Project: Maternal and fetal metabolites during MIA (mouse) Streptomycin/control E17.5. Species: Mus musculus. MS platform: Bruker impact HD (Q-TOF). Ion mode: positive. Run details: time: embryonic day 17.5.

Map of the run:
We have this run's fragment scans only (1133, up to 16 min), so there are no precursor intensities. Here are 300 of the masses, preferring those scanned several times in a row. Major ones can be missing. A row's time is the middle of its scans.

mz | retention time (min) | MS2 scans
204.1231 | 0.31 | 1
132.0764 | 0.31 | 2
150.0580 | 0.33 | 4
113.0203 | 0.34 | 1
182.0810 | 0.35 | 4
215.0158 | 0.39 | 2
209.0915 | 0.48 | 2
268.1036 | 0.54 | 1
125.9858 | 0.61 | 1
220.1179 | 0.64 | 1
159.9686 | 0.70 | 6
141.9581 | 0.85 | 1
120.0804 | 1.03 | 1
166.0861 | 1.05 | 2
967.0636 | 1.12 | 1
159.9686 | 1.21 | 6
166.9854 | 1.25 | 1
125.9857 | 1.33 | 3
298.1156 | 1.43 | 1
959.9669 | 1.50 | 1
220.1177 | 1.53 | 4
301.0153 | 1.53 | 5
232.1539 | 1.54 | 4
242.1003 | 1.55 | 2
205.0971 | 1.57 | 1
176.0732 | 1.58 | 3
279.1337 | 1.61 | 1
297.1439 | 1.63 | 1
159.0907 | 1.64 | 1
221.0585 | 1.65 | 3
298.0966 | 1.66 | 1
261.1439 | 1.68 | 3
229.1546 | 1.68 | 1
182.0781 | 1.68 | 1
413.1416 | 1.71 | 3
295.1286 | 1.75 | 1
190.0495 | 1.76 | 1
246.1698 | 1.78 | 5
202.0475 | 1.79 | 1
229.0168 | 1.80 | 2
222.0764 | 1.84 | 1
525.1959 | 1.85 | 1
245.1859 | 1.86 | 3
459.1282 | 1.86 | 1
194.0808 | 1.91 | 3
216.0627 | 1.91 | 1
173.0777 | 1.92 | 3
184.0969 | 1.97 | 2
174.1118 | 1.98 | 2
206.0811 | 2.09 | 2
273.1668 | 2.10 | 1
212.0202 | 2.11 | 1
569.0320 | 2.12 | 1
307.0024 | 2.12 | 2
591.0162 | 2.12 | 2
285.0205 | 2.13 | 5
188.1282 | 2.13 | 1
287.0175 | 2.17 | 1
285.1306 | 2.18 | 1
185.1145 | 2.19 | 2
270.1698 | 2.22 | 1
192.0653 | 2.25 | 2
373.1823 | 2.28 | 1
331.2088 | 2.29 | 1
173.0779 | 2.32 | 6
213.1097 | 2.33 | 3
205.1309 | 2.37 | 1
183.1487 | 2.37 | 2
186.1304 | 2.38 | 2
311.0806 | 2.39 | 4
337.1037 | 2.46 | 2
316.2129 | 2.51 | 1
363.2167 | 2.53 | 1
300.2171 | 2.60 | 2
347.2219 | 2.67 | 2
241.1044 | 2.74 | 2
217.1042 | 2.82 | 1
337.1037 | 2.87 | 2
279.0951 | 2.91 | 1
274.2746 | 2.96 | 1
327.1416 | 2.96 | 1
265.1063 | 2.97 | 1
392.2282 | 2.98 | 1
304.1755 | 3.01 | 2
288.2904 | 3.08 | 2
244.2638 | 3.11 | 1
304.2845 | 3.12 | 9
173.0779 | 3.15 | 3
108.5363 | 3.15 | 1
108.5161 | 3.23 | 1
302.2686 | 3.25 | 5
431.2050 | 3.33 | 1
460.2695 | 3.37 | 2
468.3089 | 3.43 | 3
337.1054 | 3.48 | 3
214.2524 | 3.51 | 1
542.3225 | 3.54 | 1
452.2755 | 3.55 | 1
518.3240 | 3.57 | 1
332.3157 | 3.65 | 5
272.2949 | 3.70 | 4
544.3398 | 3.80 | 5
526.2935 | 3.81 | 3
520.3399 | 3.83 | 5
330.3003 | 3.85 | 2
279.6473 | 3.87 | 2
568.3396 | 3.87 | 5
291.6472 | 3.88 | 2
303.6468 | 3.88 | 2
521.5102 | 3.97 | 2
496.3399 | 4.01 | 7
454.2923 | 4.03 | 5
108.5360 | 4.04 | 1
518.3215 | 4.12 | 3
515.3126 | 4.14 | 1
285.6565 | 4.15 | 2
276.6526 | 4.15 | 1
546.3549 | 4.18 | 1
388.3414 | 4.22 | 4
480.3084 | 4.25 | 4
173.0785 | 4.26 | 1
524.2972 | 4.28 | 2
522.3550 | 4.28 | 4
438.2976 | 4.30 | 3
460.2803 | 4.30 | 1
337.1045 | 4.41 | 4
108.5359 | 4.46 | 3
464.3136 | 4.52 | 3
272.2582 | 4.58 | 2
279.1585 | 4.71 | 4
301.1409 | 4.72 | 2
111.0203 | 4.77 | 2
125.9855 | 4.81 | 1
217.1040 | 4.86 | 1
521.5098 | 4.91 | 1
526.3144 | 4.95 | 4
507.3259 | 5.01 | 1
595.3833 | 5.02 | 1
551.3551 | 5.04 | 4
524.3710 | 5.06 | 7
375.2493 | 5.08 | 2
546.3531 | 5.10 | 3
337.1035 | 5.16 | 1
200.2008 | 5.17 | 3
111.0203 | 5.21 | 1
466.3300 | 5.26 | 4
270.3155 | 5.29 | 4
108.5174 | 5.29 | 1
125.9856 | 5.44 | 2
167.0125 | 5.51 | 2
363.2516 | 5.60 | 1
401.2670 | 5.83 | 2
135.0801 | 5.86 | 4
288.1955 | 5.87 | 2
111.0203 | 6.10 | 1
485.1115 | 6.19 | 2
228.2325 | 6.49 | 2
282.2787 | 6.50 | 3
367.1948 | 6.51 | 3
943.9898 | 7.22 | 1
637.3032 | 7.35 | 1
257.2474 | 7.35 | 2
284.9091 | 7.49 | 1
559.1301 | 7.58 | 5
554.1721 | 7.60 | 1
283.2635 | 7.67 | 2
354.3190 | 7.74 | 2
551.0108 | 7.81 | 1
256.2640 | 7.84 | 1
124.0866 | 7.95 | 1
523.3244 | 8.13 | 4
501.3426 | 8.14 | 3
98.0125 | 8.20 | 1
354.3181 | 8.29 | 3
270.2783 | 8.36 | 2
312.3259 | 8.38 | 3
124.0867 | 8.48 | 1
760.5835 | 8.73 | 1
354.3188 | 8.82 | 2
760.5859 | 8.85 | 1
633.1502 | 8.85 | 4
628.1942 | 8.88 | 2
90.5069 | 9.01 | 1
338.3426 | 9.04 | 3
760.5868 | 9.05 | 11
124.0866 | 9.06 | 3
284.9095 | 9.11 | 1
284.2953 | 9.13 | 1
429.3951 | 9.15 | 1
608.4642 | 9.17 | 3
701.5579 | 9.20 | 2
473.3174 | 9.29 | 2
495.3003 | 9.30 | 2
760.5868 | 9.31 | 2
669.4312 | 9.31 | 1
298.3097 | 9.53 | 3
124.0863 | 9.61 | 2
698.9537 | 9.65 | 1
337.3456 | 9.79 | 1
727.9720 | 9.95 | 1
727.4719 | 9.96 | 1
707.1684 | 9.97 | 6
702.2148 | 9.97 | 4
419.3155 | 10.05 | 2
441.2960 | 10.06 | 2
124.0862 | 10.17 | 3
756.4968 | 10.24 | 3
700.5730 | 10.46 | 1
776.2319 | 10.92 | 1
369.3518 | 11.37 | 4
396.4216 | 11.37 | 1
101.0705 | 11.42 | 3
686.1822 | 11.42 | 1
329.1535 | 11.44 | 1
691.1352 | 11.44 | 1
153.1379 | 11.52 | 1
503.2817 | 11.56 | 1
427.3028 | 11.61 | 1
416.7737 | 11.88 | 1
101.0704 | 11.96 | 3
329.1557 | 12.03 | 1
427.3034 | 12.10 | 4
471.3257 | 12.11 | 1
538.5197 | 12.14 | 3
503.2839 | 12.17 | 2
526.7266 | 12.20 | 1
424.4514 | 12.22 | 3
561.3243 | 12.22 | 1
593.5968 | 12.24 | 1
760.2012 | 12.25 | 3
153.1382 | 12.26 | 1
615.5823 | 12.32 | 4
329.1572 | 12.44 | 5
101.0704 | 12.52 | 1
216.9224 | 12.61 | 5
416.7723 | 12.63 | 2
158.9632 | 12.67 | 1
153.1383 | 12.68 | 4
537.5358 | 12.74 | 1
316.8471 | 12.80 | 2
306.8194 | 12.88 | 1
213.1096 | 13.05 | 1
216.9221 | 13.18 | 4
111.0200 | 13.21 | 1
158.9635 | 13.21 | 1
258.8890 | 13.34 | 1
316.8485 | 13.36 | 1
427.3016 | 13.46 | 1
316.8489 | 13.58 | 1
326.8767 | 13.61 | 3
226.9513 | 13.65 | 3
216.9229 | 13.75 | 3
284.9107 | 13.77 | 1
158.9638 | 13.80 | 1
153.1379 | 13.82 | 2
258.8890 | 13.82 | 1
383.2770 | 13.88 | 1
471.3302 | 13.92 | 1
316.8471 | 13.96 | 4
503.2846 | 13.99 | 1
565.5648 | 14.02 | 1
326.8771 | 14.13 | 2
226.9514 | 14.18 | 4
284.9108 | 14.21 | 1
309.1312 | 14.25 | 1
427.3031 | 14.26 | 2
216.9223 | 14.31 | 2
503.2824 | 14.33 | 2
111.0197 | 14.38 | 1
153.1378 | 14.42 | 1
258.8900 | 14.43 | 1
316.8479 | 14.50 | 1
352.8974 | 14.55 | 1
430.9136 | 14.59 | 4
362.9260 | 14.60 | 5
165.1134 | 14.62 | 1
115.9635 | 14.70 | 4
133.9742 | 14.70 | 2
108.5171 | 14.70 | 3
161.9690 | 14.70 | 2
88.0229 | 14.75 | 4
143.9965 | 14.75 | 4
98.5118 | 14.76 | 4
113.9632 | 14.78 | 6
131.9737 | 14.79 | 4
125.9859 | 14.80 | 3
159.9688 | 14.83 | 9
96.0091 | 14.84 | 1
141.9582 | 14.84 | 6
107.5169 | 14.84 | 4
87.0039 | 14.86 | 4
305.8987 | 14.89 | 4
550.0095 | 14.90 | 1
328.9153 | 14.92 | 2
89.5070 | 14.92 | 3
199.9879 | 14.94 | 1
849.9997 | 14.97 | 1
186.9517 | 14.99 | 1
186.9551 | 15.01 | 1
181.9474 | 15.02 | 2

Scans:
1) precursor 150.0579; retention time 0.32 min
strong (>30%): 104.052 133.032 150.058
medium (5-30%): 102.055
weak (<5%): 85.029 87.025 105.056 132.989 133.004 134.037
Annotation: [M+H]+ of C5H11NO2S: Methionine, CSCCC(N)C(=O)O. Confidence 0.91.
Peak assignments:
  150.058 C5H12NO2S+ precursor
  133.032 C5H9O2S+ (loss of NH3)
  104.052 C4H10NS+ (loss of CH2O2)
  102.055 C4H8NO2+ (loss of CH4S)
Possible structures for C5H11NO2S [M+H]+ (probability):
  91% Methionine, CSCCC(N)C(=O)O
  9% something else

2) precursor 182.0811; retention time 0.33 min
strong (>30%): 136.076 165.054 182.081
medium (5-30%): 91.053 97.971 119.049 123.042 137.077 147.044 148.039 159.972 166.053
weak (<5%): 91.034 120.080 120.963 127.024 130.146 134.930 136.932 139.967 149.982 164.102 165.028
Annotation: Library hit: Tyrosine; C9H11NO3; [M+H]+; NC(Cc1ccc(O)cc1)C(=O)O.
Peak assignments:
  182.081 C9H12NO3+ precursor
  165.054 C9H9O3+ (loss of NH3)
  147.044 C9H7O2+ (loss of H2O + NH3)
  136.076 C8H10NO+ (loss of CH2O2)
  119.049 C8H7O+ (loss of CH5NO2)
  91.053 C7H7+ (loss of C2H5NO3)

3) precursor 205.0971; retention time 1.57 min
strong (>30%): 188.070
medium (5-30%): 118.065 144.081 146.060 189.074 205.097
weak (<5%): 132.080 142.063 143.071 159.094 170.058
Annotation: Level 2: Tryptophan | C11H12N2O2 | [M+H]+ | NC(Cc1c[nH]c2ccccc12)C(=O)O The spectrum does not separate it from O=C(O)CNCc1c[nH]c2ccccc12.
Peak assignments:
  205.097 C11H13N2O2+ precursor
  188.070 C11H10NO2+ (loss of NH3)
  170.058 C11H8NO+ (loss of H2O + NH3)
  146.060 C9H8NO+ (loss of C2H5NO)
  144.081 C10H10N+ (loss of CH3NO2)
  132.080 C9H10N+ (loss of C2H3NO2)
  118.065 C8H8N+ (loss of C3H5NO2)

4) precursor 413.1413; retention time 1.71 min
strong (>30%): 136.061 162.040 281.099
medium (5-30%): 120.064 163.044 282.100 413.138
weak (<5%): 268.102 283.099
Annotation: [M+H]+ of N6-Threonylcarbamoyladenosine (C15H20N6O8); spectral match. CC(O)C(NC(=O)Nc1ncnc2c1ncn2C1OC(CO)C(O)C1O)C(=O)O.
Peak assignments:
  413.138 C15H21N6O8+ precursor
  283.099 C6H15N6O7+
  281.099 C10H13N6O4+
  136.061 C5H6N5+ protonated adenine

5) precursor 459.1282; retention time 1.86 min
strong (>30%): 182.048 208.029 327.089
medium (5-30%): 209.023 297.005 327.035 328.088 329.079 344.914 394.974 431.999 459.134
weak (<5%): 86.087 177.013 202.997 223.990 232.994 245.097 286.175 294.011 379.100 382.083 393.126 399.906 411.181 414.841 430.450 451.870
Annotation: Tentatively CSc1nc(NC(=O)NC(C(=O)O)C(C)O)c2ncn(C3OC(CO)C(O)C3O)c2n1 (C16H22N6O8S, [M+H]+). Confidence 0.68.
Peak assignments:
  327.035 C6H11N6O8S+
  208.029 C7H6N5OS+
Possible structures for C16H22N6O8S [M+H]+ (probability):
  68% CSc1nc(NC(=O)NC(C(=O)O)C(C)O)c2ncn(C3OC(CO)C(O)C3O)c2n1
  32% something else

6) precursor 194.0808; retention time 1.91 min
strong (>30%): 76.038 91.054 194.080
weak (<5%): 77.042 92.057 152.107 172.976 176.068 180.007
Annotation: [M+H]+, C10H11NO3, O=C(O)CNC(=O)Cc1ccccc1, Phenylacetylglycine [level 2].
Peak assignments:
  194.080 C10H12NO3+ precursor
  91.054 C7H7+ benzyl/tropylium
  76.038 C2H6NO2+

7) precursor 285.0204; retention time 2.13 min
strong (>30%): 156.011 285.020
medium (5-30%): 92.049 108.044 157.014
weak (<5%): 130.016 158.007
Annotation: Level 2: Sulfachloropyridazine | C10H9ClN4O2S | [M+H]+ | Nc1ccc(S(=O)(=O)Nc2ccc(Cl)nn2)cc1 The spectrum does not separate it from Sulfaclozine (Nc1ccc(S(=O)(=O)Nc2cncc(Cl)n2)cc1).
Peak assignments:
  285.020 C10H10ClN4O2S+ precursor
  156.011 C6H6NO2S+
  130.016 C4H5ClN3+
  108.044 C6H6NO+
  92.049 C6H6N+

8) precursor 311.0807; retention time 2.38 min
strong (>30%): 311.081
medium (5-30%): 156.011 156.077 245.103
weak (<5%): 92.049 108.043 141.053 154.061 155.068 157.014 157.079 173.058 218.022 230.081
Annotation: C12H14N4O4S, seen as [M+H]+. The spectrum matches Sulfadimethoxine, c1(OC)nc(NS(=O)(=O)c2ccc(N)cc2)cc(OC)n1 (MSI level 2). Ambiguous: Sulfadoxine (COc1ncnc(NS(=O)(=O)c2ccc(N)cc2)c1OC) fits too.
Peak assignments:
  311.081 C12H15N4O4S+ precursor
  245.103 C12H13N4O2+ (loss of H2O2S)
  218.022 C6H8N3O4S+ (loss of C6H7N)
  156.077 C6H10N3O2+
  156.011 C6H6NO2S+
  154.061 C6H8N3O2+
  108.043 C6H6NO+
  92.049 C6H6N+

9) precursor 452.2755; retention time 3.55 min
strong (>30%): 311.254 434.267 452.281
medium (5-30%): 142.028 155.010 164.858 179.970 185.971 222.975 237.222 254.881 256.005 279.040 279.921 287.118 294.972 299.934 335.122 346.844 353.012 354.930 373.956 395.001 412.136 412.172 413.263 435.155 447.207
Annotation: Fragments are those of a lysophosphatidylethanolamine. Mass fits LPE 16:1, C21H42NO7P, as [M+H]+. Double-bond position and branching are not determined.
Peak assignments:
  434.267 C21H41NO6P+ (loss of H2O)
  413.263 C19H42O7P+ (loss of C2HN)
  237.222 C16H29O+
  155.010 C3H8O5P+

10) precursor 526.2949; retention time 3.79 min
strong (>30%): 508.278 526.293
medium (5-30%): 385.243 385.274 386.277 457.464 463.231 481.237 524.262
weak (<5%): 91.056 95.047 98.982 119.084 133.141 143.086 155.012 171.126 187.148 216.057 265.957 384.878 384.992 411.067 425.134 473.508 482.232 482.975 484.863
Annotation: Lipid: LPE 22:6 (C27H44NO7P, [M+H]+).
Peak assignments:
  526.293 C27H45NO7P+ precursor
  508.278 C27H43NO6P+ (loss of H2O)
  482.232 C24H37NO7P+ (loss of C3H8)
  481.237 C25H38O7P+ (loss of C2H7N)
  385.274 C25H37O3+
  187.148 C14H19+
  143.086 C11H11+
  95.047 C6H7O+

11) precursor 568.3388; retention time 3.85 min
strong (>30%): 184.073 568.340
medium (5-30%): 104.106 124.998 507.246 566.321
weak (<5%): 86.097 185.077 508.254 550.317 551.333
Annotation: Level 3: LPC 22:6 | C30H50NO7P | [M+H]+.
Peak assignments:
  568.340 C30H51NO7P+ precursor
  184.073 C5H15NO4P+
  124.998 C2H6O4P+
  104.106 C5H14NO+
  86.097 C5H12N+

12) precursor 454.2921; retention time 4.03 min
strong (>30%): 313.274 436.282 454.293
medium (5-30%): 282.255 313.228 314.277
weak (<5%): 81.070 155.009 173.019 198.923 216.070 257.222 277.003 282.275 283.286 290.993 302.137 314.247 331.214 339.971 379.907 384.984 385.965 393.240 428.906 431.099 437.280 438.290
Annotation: Fragments are those of a lysophosphatidylethanolamine. Mass fits LPE 16:0, C21H44NO7P, as [M+H]+.
Peak assignments:
  454.293 C21H45NO7P+ precursor
  436.282 C21H43NO6P+ (loss of H2O)
  393.240 C19H38O6P+ (loss of C2H7NO)
  313.274 C19H37O3+

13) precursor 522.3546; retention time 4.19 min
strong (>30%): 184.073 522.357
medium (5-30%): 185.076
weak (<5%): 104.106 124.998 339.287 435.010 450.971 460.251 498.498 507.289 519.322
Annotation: Fragments are those of a lysophosphatidylcholine. Mass fits LPC 18:1, C26H52NO7P, as [M+H]+.
Peak assignments:
  522.357 C26H53NO7P+ precursor
  339.287 C21H39O3+
  184.073 C5H15NO4P+

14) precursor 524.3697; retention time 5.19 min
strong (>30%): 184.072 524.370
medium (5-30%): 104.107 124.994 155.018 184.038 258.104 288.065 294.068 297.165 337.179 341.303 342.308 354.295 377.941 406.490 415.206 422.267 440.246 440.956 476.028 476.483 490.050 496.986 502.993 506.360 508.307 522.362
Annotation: LPC 18:0, C26H54NO7P, [M+H]+; lysophosphatidylcholine by its class-specific fragments.
Peak assignments:
  524.370 C26H55NO7P+ precursor
  506.360 C26H53NO6P+ (loss of H2O)
  422.267 C20H41NO6P+
  341.303 C21H41O3+
  337.179 C15H30O6P+
  184.072 C5H15NO4P+
  104.107 C5H14NO+

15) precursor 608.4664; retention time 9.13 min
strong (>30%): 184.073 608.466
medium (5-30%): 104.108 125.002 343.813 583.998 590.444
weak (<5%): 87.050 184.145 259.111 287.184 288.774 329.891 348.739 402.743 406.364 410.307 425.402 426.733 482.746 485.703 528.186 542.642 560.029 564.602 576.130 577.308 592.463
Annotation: lysophosphatidylcholine; LPC 24:0; C32H66NO7P; [M+H]+.
Peak assignments:
  608.466 C32H67NO7P+ precursor
  184.073 C5H15NO4P+
  104.108 C5H14NO+

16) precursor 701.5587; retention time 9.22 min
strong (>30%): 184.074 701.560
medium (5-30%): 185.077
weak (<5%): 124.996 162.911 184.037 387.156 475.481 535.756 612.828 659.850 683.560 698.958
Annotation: Level 3: SM 34:2;O2 | C39H77N2O6P | [M+H]+.

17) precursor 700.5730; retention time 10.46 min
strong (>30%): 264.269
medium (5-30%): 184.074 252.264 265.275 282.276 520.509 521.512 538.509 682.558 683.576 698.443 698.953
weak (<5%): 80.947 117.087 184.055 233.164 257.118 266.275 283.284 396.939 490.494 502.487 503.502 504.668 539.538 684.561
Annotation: HexCer 18:1;O2/16:0, C40H77NO8, [M+H]+; hexosylceramide by its class-specific fragments.
Peak assignments:
  682.558 C40H76NO7+ (loss of H2O)
  539.538 C35H71O3+
  520.509 C34H66NO2+
  264.269 C18H34N+

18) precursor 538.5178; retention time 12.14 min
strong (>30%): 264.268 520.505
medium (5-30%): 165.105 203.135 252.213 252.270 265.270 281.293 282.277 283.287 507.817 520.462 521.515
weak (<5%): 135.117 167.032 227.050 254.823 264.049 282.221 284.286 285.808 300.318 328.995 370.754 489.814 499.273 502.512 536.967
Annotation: The fragments point to ceramide: Cer 18:1;O2/16:0, C34H67NO3, [M+H]+. Double-bond positions are not determined.
Peak assignments:
  520.505 C34H66NO2+ (loss of H2O)
  282.277 C18H36NO+
  264.268 C18H34N+
  252.270 C17H34N+

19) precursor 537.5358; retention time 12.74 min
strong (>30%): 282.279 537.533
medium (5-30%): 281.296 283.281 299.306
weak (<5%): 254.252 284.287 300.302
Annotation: [M+H]+ of C34H68N2O2; a weak lead is N-[2-(hexadecanoylamino)ethyl]hexadecanamide, CCCCCCCCCCCCCCCC(=O)NCCNC(=O)CCCCCCCCCCCCCCC or something close to it. Confidence 0.51. Class: Fatty Acyls.
Peak assignments:
  537.533 C34H69N2O2+ precursor
  299.306 C18H39N2O+
  282.279 C18H36NO+
  281.296 C18H37N2+
Possible structures for C34H68N2O2 [M+H]+ (probability):
  40% N-[2-(hexadecanoylamino)ethyl]hexadecanamide, CCCCCCCCCCCCCCCC(=O)NCCNC(=O)CCCCCCCCCCCCCCC
  60% something else

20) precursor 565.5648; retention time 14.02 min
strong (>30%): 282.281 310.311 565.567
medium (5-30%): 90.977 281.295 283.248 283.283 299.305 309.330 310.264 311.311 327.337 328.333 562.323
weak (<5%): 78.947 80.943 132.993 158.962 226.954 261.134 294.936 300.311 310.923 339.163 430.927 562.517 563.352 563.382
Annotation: [M+H]+ of C36H72N2O2; a weak lead is N-[2-(hexadecanoylamino)ethyl]octadecanamide, CCCCCCCCCCCCCCCCCC(=O)NCCNC(=O)CCCCCCCCCCCCCCC or something close to it. A better scan would help confirm this. Confidence 0.69.
Peak assignments:
  565.567 C36H73N2O2+ precursor
  327.337 C20H43N2O+
  310.311 C20H40NO+
  299.305 C18H39N2O+
  281.295 C18H37N2+

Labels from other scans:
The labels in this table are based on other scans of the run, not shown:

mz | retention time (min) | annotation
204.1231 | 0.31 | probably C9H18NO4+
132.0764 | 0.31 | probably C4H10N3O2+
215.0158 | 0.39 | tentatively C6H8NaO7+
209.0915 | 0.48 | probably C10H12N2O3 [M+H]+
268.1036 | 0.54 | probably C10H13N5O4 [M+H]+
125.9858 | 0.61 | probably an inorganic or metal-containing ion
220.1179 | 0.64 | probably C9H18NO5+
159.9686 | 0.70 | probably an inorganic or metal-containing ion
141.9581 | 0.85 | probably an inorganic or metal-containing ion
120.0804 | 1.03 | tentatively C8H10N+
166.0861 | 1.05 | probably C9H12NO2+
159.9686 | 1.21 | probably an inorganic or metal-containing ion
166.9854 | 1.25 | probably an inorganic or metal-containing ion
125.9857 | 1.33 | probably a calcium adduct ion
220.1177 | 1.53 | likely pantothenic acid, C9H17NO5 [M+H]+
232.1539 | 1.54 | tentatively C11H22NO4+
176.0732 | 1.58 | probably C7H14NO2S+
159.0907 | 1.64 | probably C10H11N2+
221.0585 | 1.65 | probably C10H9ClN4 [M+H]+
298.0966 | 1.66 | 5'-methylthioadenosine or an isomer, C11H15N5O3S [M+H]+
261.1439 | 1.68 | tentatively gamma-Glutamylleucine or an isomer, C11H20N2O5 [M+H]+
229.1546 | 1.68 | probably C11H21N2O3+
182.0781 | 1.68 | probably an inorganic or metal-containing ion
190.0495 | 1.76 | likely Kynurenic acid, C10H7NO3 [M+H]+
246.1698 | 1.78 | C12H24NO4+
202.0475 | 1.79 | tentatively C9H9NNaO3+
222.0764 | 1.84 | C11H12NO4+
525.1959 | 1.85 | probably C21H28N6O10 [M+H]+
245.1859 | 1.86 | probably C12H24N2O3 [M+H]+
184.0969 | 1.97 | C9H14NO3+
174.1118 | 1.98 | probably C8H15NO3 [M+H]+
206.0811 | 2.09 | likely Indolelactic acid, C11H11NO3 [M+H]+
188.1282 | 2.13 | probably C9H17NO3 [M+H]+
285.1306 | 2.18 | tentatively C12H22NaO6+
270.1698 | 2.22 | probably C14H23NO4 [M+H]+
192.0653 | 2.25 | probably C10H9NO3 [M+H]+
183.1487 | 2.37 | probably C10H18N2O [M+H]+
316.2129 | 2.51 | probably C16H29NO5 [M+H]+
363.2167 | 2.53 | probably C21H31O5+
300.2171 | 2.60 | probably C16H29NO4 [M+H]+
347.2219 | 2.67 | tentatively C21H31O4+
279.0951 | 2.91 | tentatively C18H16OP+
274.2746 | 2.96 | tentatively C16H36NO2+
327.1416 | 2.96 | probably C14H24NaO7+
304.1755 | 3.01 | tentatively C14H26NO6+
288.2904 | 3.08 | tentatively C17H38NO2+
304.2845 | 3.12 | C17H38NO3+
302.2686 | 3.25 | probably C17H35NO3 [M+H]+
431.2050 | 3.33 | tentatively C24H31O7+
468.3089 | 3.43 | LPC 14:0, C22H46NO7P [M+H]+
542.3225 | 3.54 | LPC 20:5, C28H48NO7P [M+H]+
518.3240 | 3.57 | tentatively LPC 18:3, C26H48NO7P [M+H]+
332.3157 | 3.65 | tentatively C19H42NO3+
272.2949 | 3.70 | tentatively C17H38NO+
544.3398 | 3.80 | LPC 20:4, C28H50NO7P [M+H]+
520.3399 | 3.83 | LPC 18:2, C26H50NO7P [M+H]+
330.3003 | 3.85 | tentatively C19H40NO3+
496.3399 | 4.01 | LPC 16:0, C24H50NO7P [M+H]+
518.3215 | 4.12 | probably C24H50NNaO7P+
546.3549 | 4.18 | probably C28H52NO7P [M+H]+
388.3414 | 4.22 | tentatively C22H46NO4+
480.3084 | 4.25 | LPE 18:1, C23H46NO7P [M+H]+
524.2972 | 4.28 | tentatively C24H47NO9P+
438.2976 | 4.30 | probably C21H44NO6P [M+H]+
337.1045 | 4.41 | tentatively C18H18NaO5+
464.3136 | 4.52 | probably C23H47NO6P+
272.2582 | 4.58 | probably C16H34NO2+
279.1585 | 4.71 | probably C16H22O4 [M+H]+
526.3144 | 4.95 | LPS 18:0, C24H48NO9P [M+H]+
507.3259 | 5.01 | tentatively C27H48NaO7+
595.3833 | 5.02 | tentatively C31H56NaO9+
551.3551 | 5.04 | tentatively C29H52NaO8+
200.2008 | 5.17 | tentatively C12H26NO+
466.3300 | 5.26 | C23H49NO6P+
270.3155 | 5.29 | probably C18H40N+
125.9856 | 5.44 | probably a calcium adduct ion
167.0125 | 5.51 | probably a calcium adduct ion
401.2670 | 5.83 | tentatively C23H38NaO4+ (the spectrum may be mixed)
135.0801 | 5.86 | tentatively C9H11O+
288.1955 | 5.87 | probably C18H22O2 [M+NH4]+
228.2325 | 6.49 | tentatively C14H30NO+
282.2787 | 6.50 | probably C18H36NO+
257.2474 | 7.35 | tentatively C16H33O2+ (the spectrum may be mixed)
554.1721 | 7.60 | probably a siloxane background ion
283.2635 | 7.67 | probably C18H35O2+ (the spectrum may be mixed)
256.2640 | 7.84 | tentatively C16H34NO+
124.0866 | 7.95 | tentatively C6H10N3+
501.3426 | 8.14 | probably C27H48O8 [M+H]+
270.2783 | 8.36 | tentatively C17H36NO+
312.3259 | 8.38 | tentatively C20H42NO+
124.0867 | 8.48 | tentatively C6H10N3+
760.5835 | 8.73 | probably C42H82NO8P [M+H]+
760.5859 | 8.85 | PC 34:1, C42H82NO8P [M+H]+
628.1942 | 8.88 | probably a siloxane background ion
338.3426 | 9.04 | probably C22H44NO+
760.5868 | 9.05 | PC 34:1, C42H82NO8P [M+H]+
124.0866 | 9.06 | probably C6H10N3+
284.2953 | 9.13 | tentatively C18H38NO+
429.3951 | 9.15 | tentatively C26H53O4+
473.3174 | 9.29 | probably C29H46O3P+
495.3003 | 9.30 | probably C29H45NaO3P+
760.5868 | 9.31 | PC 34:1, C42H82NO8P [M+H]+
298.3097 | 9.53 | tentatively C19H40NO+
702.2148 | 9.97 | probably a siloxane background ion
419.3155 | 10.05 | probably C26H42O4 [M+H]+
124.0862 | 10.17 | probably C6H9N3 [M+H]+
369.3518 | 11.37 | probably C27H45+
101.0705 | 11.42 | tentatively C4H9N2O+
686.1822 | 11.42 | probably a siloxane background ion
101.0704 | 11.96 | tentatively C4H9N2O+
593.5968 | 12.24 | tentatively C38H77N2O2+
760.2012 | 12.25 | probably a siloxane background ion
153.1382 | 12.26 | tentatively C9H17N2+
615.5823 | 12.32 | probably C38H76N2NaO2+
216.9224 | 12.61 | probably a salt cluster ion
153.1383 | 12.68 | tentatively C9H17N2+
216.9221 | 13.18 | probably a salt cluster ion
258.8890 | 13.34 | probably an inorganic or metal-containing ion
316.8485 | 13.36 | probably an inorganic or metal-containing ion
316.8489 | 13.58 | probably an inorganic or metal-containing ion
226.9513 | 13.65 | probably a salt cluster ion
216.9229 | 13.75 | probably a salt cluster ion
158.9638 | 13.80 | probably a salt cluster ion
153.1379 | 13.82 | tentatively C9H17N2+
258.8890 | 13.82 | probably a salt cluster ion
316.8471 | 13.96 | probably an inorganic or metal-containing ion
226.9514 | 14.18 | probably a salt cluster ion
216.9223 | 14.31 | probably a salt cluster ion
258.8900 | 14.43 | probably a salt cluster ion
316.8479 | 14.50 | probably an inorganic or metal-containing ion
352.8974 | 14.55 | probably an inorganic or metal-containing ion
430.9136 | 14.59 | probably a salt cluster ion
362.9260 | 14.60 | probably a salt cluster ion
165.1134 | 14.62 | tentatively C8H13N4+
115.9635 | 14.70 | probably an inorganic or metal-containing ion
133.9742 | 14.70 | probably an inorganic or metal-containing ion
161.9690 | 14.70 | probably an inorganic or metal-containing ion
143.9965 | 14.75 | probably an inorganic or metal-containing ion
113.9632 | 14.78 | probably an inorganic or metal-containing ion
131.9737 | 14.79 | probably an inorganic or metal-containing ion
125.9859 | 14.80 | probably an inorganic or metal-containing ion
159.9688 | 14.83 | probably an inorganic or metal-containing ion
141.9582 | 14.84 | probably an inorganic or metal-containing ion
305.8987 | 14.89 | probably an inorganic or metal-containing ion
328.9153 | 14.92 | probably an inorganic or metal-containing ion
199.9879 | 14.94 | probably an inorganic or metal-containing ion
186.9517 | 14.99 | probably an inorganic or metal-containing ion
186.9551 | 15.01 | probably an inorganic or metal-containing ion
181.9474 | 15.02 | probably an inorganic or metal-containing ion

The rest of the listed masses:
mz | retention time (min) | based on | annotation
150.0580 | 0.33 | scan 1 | Methionine, C5H11NO2S [M+H]+
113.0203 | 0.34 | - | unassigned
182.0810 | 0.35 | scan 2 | putatively Tyrosine, C9H11NO3 [M+H]+
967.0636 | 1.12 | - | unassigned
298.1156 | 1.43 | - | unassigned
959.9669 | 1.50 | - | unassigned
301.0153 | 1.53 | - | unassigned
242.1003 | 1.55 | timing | probably [M+Na]+ of the molecule that gives 220.1177 (likely pantothenic acid)
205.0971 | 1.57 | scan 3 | putatively Tryptophan or an isomer, C11H12N2O2 [M+H]+
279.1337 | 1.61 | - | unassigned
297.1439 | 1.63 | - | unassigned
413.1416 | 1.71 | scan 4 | putatively N6-Threonylcarbamoyladenosine, C15H20N6O8 [M+H]+
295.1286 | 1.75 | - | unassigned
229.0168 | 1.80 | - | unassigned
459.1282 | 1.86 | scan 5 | tentatively CSc1nc(NC(=O)NC(C(=O)O)C(C)O)c2ncn(C3OC(CO)C(O)C3O)c2n1, C16H22N6O8S [M+H]+
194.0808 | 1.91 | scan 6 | putatively Phenylacetylglycine, C10H11NO3 [M+H]+
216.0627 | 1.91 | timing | probably [M+Na]+ of the molecule that gives 194.0808 (putatively Phenylacetylglycine)
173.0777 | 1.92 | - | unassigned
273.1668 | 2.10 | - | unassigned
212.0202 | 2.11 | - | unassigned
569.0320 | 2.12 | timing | probably [2M+H]+ of the molecule that gives 285.0205 (putatively Sulfachloropyridazine or an isomer), often an added standard
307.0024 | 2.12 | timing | probably [M+Na]+ of the molecule that gives 285.0205 (putatively Sulfachloropyridazine or an isomer), often an added standard
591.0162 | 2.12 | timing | probably [2M+Na]+ of the molecule that gives 285.0205 (putatively Sulfachloropyridazine or an isomer), often an added standard
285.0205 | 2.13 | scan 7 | putatively Sulfachloropyridazine or an isomer, C10H9ClN4O2S [M+H]+, often an added standard
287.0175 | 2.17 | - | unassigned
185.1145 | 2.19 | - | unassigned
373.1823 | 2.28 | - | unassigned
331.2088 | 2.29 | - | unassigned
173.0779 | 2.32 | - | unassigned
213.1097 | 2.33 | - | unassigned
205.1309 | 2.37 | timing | probably [M+Na]+ of the molecule that gives 183.1487 (C10H18N2O)
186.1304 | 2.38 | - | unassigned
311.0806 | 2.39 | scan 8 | putatively Sulfadimethoxine or an isomer, C12H14N4O4S [M+H]+, often an added standard
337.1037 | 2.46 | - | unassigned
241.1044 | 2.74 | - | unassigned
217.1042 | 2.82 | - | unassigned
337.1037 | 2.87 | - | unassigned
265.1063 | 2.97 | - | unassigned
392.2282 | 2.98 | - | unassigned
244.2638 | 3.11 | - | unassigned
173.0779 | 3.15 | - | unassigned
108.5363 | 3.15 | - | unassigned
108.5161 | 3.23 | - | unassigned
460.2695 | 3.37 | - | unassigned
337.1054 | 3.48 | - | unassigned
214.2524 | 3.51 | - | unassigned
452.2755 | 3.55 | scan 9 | LPE 16:1, C21H42NO7P [M+H]+
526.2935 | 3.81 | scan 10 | LPE 22:6, C27H44NO7P [M+H]+
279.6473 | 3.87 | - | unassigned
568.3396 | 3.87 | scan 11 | LPC 22:6, C30H50NO7P [M+H]+
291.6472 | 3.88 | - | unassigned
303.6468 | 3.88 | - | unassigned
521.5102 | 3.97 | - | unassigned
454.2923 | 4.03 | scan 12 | LPE 16:0, C21H44NO7P [M+H]+
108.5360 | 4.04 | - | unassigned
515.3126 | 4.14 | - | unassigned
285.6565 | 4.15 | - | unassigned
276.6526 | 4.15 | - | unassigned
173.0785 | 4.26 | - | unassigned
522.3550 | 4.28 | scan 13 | LPC 18:1, C26H52NO7P [M+H]+
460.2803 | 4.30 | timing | probably [M+Na]+ of the molecule that gives 438.2976 (C21H44NO6P)
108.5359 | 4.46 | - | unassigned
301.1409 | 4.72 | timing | probably [M+Na]+ of the molecule that gives 279.1585 (C16H22O4)
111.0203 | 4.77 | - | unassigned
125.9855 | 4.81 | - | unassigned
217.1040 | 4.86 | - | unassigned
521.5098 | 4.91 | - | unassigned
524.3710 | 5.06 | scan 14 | LPC 18:0, C26H54NO7P [M+H]+
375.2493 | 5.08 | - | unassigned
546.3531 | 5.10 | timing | probably [M+Na]+ of the molecule that gives 524.3710 (LPC 18:0)
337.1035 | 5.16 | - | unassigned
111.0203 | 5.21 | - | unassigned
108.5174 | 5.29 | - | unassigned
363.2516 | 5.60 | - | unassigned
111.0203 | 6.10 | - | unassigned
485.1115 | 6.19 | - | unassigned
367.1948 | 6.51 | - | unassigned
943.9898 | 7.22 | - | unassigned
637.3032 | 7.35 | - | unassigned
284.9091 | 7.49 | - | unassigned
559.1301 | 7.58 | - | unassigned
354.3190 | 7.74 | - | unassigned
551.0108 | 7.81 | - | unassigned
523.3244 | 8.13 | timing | probably [M+Na]+ of the molecule that gives 501.3426 (C27H48O8)
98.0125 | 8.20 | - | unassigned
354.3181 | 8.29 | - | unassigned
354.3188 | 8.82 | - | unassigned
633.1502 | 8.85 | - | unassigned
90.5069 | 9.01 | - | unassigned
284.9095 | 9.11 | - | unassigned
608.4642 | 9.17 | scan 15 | LPC 24:0, C32H66NO7P [M+H]+
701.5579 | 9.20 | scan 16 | SM 34:2;O2, C39H77N2O6P [M+H]+
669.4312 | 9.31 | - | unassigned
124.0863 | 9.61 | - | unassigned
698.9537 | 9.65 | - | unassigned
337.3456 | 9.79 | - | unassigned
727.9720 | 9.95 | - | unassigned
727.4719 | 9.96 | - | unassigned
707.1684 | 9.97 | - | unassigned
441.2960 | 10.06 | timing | probably [M+Na]+ of the molecule that gives 419.3155 (C26H42O4)
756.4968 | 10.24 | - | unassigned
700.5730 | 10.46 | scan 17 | HexCer 18:1;O2/16:0, C40H77NO8 [M+H]+
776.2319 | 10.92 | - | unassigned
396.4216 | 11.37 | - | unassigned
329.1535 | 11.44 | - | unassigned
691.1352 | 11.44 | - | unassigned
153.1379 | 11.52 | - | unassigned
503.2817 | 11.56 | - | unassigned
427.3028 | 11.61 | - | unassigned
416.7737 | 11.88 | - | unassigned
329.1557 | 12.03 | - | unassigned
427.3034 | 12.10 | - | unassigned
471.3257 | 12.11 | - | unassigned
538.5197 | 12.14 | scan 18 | Cer 18:1;O2/16:0, C34H67NO3 [M+H]+
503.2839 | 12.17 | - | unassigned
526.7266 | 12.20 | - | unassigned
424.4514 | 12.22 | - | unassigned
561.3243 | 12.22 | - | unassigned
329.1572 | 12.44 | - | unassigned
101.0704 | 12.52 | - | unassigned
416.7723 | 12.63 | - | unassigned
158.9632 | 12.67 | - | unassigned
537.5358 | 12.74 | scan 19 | tentatively N-[2-(hexadecanoylamino)ethyl]hexadecanamide or an isomer, C34H68N2O2 [M+H]+, usually a lab contaminant
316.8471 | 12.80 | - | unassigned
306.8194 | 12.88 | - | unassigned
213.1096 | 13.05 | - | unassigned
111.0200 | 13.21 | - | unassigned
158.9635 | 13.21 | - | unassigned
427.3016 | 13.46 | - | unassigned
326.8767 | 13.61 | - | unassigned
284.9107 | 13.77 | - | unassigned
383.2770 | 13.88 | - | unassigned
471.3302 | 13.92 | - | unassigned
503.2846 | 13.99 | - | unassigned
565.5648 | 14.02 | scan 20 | tentatively N-[2-(hexadecanoylamino)ethyl]octadecanamide or an isomer, C36H72N2O2 [M+H]+, usually a lab contaminant
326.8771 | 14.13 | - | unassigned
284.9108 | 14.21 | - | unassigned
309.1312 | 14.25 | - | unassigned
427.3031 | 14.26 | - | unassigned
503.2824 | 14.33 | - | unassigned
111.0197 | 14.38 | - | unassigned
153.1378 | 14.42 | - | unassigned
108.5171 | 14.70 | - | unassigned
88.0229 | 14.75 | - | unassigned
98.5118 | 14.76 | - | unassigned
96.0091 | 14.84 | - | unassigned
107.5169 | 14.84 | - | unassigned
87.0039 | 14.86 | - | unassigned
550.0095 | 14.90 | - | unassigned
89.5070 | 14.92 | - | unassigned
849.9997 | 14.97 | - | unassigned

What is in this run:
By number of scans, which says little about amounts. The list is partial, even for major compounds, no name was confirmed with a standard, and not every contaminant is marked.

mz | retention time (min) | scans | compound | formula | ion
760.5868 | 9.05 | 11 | PC 34:1 | C42H82NO8P | [M+H]+
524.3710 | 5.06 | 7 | LPC 18:0 | C26H54NO7P | [M+H]+
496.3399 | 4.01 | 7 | LPC 16:0 | C24H50NO7P | [M+H]+
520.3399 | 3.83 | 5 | LPC 18:2 | C26H50NO7P | [M+H]+
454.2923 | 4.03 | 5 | LPE 16:0 | C21H44NO7P | [M+H]+
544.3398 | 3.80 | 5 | LPC 20:4 | C28H50NO7P | [M+H]+
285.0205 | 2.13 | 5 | putatively Sulfachloropyridazine or an isomer, often an added standard | C10H9ClN4O2S | [M+H]+
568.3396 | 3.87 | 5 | LPC 22:6 | C30H50NO7P | [M+H]+
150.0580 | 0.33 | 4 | Methionine | C5H11NO2S | [M+H]+
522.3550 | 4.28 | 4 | LPC 18:1 | C26H52NO7P | [M+H]+
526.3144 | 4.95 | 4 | LPS 18:0 | C24H48NO9P | [M+H]+
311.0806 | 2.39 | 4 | putatively Sulfadimethoxine or an isomer, often an added standard | C12H14N4O4S | [M+H]+
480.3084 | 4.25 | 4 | LPE 18:1 | C23H46NO7P | [M+H]+
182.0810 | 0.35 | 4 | putatively Tyrosine | C9H11NO3 | [M+H]+
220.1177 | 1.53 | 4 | likely pantothenic acid | C9H17NO5 | [M+H]+
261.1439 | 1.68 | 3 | tentatively gamma-Glutamylleucine or an isomer | C11H20N2O5 | [M+H]+
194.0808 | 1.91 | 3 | putatively Phenylacetylglycine | C10H11NO3 | [M+H]+
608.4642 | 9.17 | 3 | LPC 24:0 | C32H66NO7P | [M+H]+
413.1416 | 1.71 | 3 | putatively N6-Threonylcarbamoyladenosine | C15H20N6O8 | [M+H]+
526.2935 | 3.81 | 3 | LPE 22:6 | C27H44NO7P | [M+H]+
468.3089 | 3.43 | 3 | LPC 14:0 | C22H46NO7P | [M+H]+
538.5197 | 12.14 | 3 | Cer 18:1;O2/16:0 | C34H67NO3 | [M+H]+
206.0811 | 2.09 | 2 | likely Indolelactic acid | C11H11NO3 | [M+H]+
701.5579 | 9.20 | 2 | SM 34:2;O2 | C39H77N2O6P | [M+H]+
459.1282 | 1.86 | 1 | tentatively CSc1nc(NC(=O)NC(C(=O)O)C(C)O)c2ncn(C3OC(CO)C(O)C3O)c2n1 | C16H22N6O8S | [M+H]+
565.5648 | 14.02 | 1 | tentatively N-[2-(hexadecanoylamino)ethyl]octadecanamide or an isomer, usually a lab contaminant | C36H72N2O2 | [M+H]+
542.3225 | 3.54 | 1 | LPC 20:5 | C28H48NO7P | [M+H]+
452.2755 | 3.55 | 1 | LPE 16:1 | C21H42NO7P | [M+H]+
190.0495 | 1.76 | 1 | likely Kynurenic acid | C10H7NO3 | [M+H]+
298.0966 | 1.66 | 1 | 5'-methylthioadenosine or an isomer | C11H15N5O3S | [M+H]+
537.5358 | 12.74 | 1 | tentatively N-[2-(hexadecanoylamino)ethyl]hexadecanamide or an isomer, usually a lab contaminant | C34H68N2O2 | [M+H]+
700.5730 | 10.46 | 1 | HexCer 18:1;O2/16:0 | C40H77NO8 | [M+H]+
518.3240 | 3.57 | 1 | tentatively LPC 18:3 | C26H48NO7P | [M+H]+
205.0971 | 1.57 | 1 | putatively Tryptophan or an isomer | C11H12N2O2 | [M+H]+